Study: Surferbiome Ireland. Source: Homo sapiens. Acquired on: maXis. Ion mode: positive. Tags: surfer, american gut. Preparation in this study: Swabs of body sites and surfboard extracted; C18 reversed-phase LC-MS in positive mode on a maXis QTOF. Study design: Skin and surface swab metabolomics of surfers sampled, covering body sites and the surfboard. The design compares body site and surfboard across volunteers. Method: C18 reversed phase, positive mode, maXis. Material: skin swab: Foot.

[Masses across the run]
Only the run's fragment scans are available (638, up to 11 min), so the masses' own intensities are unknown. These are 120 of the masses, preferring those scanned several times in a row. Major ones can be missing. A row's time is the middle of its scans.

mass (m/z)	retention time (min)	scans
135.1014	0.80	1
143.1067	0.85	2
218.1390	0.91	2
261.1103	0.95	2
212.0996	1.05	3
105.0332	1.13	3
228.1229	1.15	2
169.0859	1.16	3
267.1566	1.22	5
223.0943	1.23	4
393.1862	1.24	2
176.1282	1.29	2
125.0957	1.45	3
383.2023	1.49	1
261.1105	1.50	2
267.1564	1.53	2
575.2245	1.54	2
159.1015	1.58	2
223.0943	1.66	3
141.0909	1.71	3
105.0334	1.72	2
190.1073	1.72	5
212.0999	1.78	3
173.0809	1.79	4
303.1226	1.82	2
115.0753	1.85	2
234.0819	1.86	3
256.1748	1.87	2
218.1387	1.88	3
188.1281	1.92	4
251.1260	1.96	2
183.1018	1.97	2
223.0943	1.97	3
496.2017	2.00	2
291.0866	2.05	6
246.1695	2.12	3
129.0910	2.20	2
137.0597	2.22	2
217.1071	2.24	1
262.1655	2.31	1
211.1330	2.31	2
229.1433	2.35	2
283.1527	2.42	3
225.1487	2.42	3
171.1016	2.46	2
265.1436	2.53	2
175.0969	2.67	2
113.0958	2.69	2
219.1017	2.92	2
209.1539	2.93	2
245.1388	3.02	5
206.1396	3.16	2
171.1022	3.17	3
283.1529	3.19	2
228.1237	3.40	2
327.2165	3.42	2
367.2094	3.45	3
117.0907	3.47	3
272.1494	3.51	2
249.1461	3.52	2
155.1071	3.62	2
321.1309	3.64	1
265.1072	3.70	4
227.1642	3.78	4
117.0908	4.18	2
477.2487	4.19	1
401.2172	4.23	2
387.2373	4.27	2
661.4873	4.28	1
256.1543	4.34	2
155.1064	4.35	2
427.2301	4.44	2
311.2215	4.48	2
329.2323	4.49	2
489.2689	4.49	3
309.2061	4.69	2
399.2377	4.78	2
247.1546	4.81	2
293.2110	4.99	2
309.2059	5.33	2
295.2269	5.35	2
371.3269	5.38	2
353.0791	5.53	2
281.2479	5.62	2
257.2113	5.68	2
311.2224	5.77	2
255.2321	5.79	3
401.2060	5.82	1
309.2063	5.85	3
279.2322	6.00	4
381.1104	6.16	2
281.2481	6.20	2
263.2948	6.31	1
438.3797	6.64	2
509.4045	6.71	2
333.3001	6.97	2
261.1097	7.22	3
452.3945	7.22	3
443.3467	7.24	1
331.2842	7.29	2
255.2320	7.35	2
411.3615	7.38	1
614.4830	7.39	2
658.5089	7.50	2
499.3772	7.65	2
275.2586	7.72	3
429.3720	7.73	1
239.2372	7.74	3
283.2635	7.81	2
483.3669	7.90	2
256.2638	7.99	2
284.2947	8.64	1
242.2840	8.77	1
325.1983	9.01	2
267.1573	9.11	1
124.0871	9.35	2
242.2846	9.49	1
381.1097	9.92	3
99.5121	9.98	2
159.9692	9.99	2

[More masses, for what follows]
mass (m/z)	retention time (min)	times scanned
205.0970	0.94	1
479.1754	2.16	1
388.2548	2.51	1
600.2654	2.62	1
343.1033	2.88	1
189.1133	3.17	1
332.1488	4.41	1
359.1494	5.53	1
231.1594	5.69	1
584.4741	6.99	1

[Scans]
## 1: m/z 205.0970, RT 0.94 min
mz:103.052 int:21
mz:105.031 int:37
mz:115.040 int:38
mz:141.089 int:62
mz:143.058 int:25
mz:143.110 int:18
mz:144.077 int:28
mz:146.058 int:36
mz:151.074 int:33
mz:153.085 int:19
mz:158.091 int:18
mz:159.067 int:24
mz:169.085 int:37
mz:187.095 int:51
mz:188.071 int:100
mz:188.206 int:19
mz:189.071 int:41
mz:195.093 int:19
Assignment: [M+H]+ of C11H12N2O2; best candidate, uncertain: Tryptophan, NC(Cc1c[nH]c2ccccc12)C(=O)O. Much of the strong signal is not assigned to this ion.

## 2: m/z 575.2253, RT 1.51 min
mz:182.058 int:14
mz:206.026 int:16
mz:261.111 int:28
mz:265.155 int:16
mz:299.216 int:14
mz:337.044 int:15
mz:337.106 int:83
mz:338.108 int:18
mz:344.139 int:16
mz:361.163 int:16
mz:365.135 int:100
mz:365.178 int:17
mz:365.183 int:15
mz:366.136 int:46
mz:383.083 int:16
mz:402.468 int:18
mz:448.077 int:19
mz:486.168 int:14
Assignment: Likely formula C31H36O9 ([M+Na]+, ion C31H36NaO9+). A better scan would help confirm this. Estimated probability 0.74.
Peak assignments:
- 182.058: C9H10O4+•
- 265.155: C17H22NaO+
- 365.135: C20H22NaO5+
- 365.183: C16H29O9+
- 448.077: C22H17NaO9+•

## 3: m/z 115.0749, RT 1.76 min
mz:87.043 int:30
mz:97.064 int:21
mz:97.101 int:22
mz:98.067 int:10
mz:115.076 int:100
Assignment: Likely formula C6H10O2 ([M+H]+, ion C6H11O2+). A better scan would help confirm this. Estimated probability 0.88.
Peak assignments:
- 87.043: C4H7O2+
- 97.064: C6H9O+
- 115.076: C6H11O2+ precursor
Ranked candidates for C6H10O2 [M+H]+:
- Ethyl methacrylate, C=C(C)C(=O)OCC, p=27%
- Ethyl crotonate, CC=CC(=O)OCC, p=18%
- 1-oxaspiro[3.3]heptan-6-ol, OC1CC2(CCO2)C1, p=6%
- other, p=49%

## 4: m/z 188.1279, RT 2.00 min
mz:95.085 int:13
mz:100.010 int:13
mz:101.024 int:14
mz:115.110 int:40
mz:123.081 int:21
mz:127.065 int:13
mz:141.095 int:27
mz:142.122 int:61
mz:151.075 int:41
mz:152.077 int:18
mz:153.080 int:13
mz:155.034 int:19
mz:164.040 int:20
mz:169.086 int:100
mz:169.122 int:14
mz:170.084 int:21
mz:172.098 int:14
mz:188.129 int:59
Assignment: Likely formula C9H17NO3 ([M+H]+, ion C9H18NO3+). Much of the strong signal is not assigned to this ion.

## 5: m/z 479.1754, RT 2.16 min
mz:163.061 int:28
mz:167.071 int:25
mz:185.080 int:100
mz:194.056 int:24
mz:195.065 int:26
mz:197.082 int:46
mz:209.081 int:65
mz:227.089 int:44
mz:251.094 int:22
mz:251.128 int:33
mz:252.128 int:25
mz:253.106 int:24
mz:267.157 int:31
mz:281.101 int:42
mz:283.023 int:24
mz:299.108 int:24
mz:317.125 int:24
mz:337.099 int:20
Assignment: Likely Kelampayoside A, COc1cc(OC2OC(COC3OCC(O)(CO)C3O)C(O)C(O)C2O)cc(OC)c1OC or a close isomer (C20H30O13, [M+H]+).

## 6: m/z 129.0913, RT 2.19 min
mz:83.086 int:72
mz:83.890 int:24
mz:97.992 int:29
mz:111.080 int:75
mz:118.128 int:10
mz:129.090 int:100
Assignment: Likely formula C7H12O2 ([M+H]+, ion C7H13O2+). Estimated probability 0.87.
Peak assignments:
- 83.086: C6H11+
- 111.080: C7H11O+
- 129.090: C7H13O2+ precursor
Ranked candidates for C7H12O2 [M+H]+:
- 3-hydroxy-3,4-dimethylpent-4-en-2-one, C=C(C)C(C)(O)C(C)=O, p=12%
- 5-propyloxolan-2-one, CCCC1CCC(=O)O1, p=12%
- CC1CCC(=O)OC1C, p=8%
- other, p=68%

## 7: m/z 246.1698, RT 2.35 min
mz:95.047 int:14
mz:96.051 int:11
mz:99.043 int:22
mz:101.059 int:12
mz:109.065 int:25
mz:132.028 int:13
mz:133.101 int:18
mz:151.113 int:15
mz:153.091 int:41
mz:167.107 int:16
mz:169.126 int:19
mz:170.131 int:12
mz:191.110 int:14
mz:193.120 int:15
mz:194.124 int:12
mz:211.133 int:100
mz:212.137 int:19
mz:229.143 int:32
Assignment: Likely formula C12H20O4 ([M+NH4]+, ion C12H24NO4+). Estimated probability 0.99.
Peak assignments:
- 99.043: C5H7O2+
- 101.059: C5H9O2+
- 109.065: C7H9O+
- 133.101: C10H13+
- 151.113: C10H15O+
- 153.091: C9H13O2+
- 167.107: C10H15O2+
- 211.133: C12H19O3+
- 229.143: C12H21O4+

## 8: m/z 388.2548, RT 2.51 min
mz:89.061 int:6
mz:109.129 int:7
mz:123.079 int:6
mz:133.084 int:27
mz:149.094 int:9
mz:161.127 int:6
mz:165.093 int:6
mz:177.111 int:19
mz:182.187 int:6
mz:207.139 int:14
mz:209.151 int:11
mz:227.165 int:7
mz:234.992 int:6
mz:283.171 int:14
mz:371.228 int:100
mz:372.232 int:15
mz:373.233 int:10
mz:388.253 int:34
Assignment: [M+NH4]+ of C16H34O9, probably Octaethylene glycol, OCCOCCOCCOCCOCCOCCOCCOCCO. Estimated probability 0.82. Likely class: Organooxygen compounds. A better scan would help confirm this.
Peak assignments:
- 89.061: C4H9O2+
- 207.139: C13H19O2+
- 227.165: C13H23O3+
- 371.228: C16H35O9+
- 388.253: C16H38NO9+ precursor
Ranked candidates for C16H34O9 [M+NH4]+:
- Octaethylene glycol, OCCOCCOCCOCCOCCOCCOCCOCCO, p=82%
- other, p=18%

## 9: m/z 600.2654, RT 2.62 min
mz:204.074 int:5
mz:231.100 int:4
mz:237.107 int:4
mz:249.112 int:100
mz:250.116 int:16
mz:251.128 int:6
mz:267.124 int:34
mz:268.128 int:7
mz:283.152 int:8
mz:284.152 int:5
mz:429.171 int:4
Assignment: C28H38O13, [M+NH4]+: Lyoniresinol 9'-glucoside or an isomer (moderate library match). COc1cc(C2c3c(cc(OC)c(O)c3OC)CC(CO)C2COC2OC(CO)C(O)C(O)C2O)cc(OC)c1O The isomer COc1cc(C2c3cc(OC)c(OC4OC(CO)C(O)C(O)C4O)c(OC)c3CC(CO)C2CO)cc(OC)c1O fits about as well. Compound class: Lignan glycosides.
Peak assignments:
- 231.100: C14H15O3+
- 249.112: C14H17O4+
- 251.128: C14H19O4+
- 267.124: C14H19O5+

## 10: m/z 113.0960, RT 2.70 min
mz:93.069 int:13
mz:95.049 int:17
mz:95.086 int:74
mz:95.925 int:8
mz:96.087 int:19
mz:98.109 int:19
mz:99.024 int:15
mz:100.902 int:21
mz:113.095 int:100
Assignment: Likely formula C7H12O ([M+H]+, ion C7H13O+).

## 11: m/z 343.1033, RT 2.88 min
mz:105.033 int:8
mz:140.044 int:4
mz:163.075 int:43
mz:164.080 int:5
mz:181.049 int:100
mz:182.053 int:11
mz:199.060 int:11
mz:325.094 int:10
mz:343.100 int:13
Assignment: [M+H-H2O]+ of C15H20O10; a weak lead is COc1cc(C(=O)OCC2OC(O)C(O)C(O)C2O)cc(OC)c1O or something close to it. Estimated probability 0.51. Likely class: Tannins.
Peak assignments:
- 105.033: C7H5O+
- 163.075: C10H11O2+
- 181.049: C9H9O4+
- 199.060: C9H11O5+
- 343.100: C15H19O9+ precursor

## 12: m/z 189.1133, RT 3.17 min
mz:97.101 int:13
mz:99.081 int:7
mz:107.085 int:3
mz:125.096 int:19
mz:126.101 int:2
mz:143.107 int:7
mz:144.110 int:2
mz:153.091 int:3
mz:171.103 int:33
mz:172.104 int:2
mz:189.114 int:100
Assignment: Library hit: Azelaic acid; C9H16O4; [M+H]+; O=C(O)CCCCCCCC(=O)O. Shorthand FA 9:1;O2. No standard was run, so an isomer is possible. Compound class: Lipids and lipid-like molecules > Fatty Acyls.
Peak assignments:
- 97.101: C7H13+
- 107.085: C8H11+
- 125.096: C8H13O+
- 143.107: C8H15O2+
- 153.091: C9H13O2+
- 171.103: C9H15O3+
- 189.114: C9H17O4+ precursor

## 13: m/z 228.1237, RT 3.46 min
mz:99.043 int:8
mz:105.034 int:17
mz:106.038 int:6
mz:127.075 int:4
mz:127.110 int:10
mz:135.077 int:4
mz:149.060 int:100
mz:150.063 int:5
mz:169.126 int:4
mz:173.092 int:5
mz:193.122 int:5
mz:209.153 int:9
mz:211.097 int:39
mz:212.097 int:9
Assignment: Likely formula C11H14O4 ([M+NH4]+, ion C11H18NO4+). Estimated probability 0.95. Likely class: Benzene and substituted derivatives.
Peak assignments:
- 99.043: C5H7O2+
- 105.034: C7H5O+
- 127.075: C7H11O2+
- 149.060: C9H9O2+
- 211.097: C11H15O4+
Ranked candidates for C11H14O4 [M+NH4]+:
- 2-(2-Hydroxyethoxy)ethyl benzoate, O=C(OCCOCCO)c1ccccc1, p=52%
- other, p=48%

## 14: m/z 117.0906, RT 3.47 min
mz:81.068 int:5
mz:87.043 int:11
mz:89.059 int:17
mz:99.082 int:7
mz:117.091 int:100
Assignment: Likely formula C6H12O2 ([M+H]+, ion C6H13O2+). Estimated probability 0.96.
Peak assignments:
- 87.043: C4H7O2+
- 89.059: C4H9O2+
- 117.091: C6H13O2+ precursor
Ranked candidates for C6H12O2 [M+H]+:
- hexanoate, CCCCCC(=O)O, p=15%
- 2,2-dimethylbutyric acid, CCC(C)(C)C(=O)O, p=15%
- CCC(C)CC(=O)O, p=13%
- 2-Methylvaleric Acid, CCCC(C)C(=O)O, p=9%
- 2-ethylbutyric acid, CCC(CC)C(=O)O, p=6%
- other, p=42%

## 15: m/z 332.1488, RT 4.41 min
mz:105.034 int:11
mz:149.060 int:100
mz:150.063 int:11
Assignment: Likely Diethylene glycol dibenzoate, O=C(OCCOCCOC(=O)c1ccccc1)c1ccccc1 or a close isomer (C18H18O5, [M+NH4]+). Estimated probability 0.85. Likely class: Benzene and substituted derivatives.
Peak assignments:
- 105.034: C7H5O+
- 149.060: C9H9O2+
Ranked candidates for C18H18O5 [M+NH4]+:
- Diethylene glycol dibenzoate, O=C(OCCOCCOC(=O)c1ccccc1)c1ccccc1, p=46%
- other, p=54%

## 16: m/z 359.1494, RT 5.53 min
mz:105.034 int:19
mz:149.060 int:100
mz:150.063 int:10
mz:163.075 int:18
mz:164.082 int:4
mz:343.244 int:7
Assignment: [M+H]+ of C20H22O6; best candidate, uncertain: Triethylene glycol dibenzoate, O=C(OCCOCCOCCOC(=O)c1ccccc1)c1ccccc1. A better scan would help confirm this. Estimated probability 0.59.
Peak assignments:
- 105.034: C7H5O+
- 149.060: C9H9O2+
- 163.075: C10H11O2+
Ranked candidates for C20H22O6 [M+H]+:
- Triethylene glycol dibenzoate, O=C(OCCOCCOCCOC(=O)c1ccccc1)c1ccccc1, p=59%
- other, p=41%

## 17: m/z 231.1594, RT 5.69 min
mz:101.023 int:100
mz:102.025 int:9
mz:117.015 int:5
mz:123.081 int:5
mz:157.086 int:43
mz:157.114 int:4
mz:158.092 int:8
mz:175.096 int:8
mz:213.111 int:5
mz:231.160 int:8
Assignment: [M+H]+ of C12H22O4; best candidate, uncertain: Dibutyl succinate, CCCCOC(=O)CCC(=O)OCCCC. A better scan would help confirm this. Estimated probability 0.70.
Peak assignments:
- 101.023: C4H5O3+
- 123.081: C8H11O+
- 157.086: C8H13O3+
- 175.096: C8H15O4+
- 231.160: C12H23O4+ precursor
Ranked candidates for C12H22O4 [M+H]+:
- Dibutyl succinate, CCCCOC(=O)CCC(=O)OCCCC, p=70%
- other, p=30%

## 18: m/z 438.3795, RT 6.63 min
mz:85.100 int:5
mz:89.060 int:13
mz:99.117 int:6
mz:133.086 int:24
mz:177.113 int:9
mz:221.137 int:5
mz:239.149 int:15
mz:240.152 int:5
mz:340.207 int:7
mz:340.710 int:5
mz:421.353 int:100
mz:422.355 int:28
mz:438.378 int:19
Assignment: Likely formula C23H48O6 ([M+NH4]+, ion C23H52NO6+). Estimated probability 0.95. Likely class: Organooxygen compounds.
Peak assignments:
- 99.117: C7H15+
- 239.149: C10H23O6+
- 421.353: C23H49O6+
- 438.378: C23H52NO6+ precursor
Ranked candidates for C23H48O6 [M+NH4]+:
- 2-[2-[2-[2-(2-tridecoxyethoxy)ethoxy]ethoxy]ethoxy]ethanol, CCCCCCCCCCCCCOCCOCCOCCOCCOCCO, p=37%
- CCCCCCCCCCC(C)COCCOCCOCCOCCOCCO (in silico), p=3%
- other, p=60%

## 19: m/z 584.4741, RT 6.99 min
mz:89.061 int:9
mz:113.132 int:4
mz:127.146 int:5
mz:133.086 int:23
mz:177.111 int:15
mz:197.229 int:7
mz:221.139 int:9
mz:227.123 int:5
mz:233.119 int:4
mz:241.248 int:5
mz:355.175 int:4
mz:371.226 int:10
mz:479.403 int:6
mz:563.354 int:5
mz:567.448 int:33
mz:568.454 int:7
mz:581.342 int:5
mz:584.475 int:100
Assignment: [M+NH4]+ of C30H62O9; a weak lead is CCCCCCCCCCCCCCOCCOCCOCCOCCOCCOCCOCCOCCO or something close to it. Estimated probability 0.55.
Peak assignments:
- 113.132: C8H17+
- 133.086: C6H13O3+
- 177.111: C8H17O4+
- 221.139: C10H21O5+
- 233.119: C14H17O3+
- 371.226: C16H35O9+
- 567.448: C30H63O9+
- 584.475: C30H66NO9+ precursor

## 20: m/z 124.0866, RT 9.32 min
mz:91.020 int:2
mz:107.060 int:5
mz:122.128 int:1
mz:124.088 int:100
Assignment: Likely formula C6H9N3 ([M+H]+, ion C6H10N3+). Estimated probability 0.92.
Peak assignments:
- 107.060: C6H7N2+
- 124.088: C6H10N3+ precursor
Ranked candidates for C6H9N3 [M+H]+:
- benzene-1,3,5-triamine, Nc1cc(N)cc(N)c1, p=25%
- benzene-1,2,4-triamine, Nc1ccc(N)c(N)c1, p=10%
- other, p=65%

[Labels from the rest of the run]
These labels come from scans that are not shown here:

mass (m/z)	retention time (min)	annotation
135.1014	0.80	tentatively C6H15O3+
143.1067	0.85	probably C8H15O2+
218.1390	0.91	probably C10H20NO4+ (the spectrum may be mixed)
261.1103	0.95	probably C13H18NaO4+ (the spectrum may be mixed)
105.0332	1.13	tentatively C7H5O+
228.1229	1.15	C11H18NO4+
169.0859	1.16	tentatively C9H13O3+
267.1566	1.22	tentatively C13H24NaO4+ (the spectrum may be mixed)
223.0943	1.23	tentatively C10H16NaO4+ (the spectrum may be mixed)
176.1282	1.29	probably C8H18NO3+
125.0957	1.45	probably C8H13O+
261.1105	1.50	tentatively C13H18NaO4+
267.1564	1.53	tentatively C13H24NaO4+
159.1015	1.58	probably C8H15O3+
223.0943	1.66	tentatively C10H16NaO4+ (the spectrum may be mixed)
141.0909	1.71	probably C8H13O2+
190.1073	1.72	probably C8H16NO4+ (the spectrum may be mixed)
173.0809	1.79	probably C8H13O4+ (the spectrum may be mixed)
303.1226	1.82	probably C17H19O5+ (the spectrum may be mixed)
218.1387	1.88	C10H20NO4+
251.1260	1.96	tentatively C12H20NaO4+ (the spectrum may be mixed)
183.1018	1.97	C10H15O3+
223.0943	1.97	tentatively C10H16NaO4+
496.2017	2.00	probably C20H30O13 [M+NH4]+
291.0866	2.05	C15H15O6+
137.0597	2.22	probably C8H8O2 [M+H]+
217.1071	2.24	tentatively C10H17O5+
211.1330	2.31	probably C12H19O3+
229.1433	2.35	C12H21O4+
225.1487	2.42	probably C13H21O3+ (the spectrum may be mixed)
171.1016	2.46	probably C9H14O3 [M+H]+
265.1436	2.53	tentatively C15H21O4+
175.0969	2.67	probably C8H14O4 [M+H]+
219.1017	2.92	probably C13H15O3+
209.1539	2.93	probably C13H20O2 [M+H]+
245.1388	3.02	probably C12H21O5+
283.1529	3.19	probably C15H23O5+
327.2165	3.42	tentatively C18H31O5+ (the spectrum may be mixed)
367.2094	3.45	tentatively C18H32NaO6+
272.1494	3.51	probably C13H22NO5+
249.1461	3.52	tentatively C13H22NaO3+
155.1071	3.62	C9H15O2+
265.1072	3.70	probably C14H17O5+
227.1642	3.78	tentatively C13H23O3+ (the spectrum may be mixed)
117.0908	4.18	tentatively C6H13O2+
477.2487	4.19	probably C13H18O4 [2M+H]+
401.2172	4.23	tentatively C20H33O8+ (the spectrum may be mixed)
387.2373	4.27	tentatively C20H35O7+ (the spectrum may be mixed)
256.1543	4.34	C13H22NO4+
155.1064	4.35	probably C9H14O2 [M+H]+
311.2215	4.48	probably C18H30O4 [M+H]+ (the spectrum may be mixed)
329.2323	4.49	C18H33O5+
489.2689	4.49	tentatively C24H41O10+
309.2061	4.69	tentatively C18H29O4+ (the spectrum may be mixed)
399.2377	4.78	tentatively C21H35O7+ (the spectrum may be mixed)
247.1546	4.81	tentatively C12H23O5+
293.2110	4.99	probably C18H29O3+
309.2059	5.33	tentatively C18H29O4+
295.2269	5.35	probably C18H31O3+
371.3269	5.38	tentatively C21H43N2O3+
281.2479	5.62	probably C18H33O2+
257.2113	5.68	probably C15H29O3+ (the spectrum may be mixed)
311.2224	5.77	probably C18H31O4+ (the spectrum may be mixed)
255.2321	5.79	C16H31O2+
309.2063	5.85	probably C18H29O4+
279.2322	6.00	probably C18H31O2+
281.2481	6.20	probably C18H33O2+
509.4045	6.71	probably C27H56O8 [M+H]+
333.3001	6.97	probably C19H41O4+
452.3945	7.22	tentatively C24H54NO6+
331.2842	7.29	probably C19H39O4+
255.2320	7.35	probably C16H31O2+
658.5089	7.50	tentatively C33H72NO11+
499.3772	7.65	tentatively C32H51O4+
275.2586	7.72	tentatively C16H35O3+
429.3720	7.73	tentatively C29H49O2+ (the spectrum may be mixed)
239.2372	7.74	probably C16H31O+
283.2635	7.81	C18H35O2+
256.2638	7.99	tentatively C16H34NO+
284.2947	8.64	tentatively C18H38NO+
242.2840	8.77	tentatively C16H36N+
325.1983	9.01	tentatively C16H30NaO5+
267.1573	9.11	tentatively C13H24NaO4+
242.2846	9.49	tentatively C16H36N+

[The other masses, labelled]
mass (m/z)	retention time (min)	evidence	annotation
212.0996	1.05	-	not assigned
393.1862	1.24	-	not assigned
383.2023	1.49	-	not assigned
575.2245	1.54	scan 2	probably C31H36O9 [M+Na]+
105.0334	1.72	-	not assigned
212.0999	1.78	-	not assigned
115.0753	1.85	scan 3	probably C6H10O2 [M+H]+
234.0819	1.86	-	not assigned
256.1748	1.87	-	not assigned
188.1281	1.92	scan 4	probably C9H17NO3 [M+H]+ (the spectrum may be mixed)
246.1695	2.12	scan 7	probably C12H20O4 [M+NH4]+
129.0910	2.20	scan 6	probably C7H12O2 [M+H]+
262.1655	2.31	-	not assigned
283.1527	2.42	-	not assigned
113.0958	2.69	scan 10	probably C7H12O [M+H]+
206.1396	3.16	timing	probably [M+NH4]+ of the molecule that gives 189.1133 (putatively Azelaic acid)
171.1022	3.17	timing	probably [M+H-H2O]+ of the molecule that gives 189.1133 (putatively Azelaic acid)
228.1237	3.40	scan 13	probably C11H14O4 [M+NH4]+
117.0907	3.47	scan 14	probably C6H12O2 [M+H]+
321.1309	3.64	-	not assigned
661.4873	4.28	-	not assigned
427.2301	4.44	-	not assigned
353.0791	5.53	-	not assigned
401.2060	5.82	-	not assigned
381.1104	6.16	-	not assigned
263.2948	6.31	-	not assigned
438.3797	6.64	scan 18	probably C23H48O6 [M+NH4]+
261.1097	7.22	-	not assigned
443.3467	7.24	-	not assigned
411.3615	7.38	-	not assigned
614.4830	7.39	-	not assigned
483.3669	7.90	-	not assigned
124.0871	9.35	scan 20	probably C6H9N3 [M+H]+
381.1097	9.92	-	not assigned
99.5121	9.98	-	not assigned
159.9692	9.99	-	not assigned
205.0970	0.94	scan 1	tentatively Tryptophan, C11H12N2O2 [M+H]+ (the spectrum may be mixed)
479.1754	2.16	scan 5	likely Kelampayoside A or an isomer, C20H30O13 [M+H]+
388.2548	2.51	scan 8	likely Octaethylene glycol, C16H34O9 [M+NH4]+, usually a lab contaminant
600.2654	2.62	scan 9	tentatively Lyoniresinol 9'-glucoside or an isomer, C28H38O13 [M+NH4]+
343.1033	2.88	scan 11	tentatively COc1cc(C(=O)OCC2OC(O)C(O)C(O)C2O)cc(OC)c1O or an isomer, C15H20O10 [M+H-H2O]+
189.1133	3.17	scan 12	putatively Azelaic acid, C9H16O4 [M+H]+
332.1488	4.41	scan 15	likely Diethylene glycol dibenzoate or an isomer, C18H18O5 [M+NH4]+, usually a lab contaminant
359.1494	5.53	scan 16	tentatively Triethylene glycol dibenzoate, C20H22O6 [M+H]+, usually a lab contaminant
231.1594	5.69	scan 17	tentatively Dibutyl succinate, C12H22O4 [M+H]+, usually a lab contaminant
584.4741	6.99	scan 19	tentatively CCCCCCCCCCCCCCOCCOCCOCCOCCOCCOCCOCCOCCO or an isomer, C30H62O9 [M+NH4]+, usually a lab contaminant

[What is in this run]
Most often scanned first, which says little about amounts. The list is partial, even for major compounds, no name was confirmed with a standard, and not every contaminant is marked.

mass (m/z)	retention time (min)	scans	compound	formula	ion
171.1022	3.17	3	putatively Azelaic acid	C9H16O4	probably [M+H-H2O]+
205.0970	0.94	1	tentatively Tryptophan (the spectrum may be mixed)	C11H12N2O2	[M+H]+
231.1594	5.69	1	tentatively Dibutyl succinate, usually a lab contaminant	C12H22O4	[M+H]+
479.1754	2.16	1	likely Kelampayoside A or an isomer	C20H30O13	[M+H]+
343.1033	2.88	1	tentatively COc1cc(C(=O)OCC2OC(O)C(O)C(O)C2O)cc(OC)c1O or an isomer	C15H20O10	[M+H-H2O]+
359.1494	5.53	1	tentatively Triethylene glycol dibenzoate, usually a lab contaminant	C20H22O6	[M+H]+
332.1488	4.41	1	likely Diethylene glycol dibenzoate or an isomer, usually a lab contaminant	C18H18O5	[M+NH4]+
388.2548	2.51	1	likely Octaethylene glycol, usually a lab contaminant	C16H34O9	[M+NH4]+
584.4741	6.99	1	tentatively CCCCCCCCCCCCCCOCCOCCOCCOCCOCCOCCOCCOCCO or an isomer, usually a lab contaminant	C30H62O9	[M+NH4]+
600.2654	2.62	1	tentatively Lyoniresinol 9'-glucoside or an isomer	C28H38O13	[M+NH4]+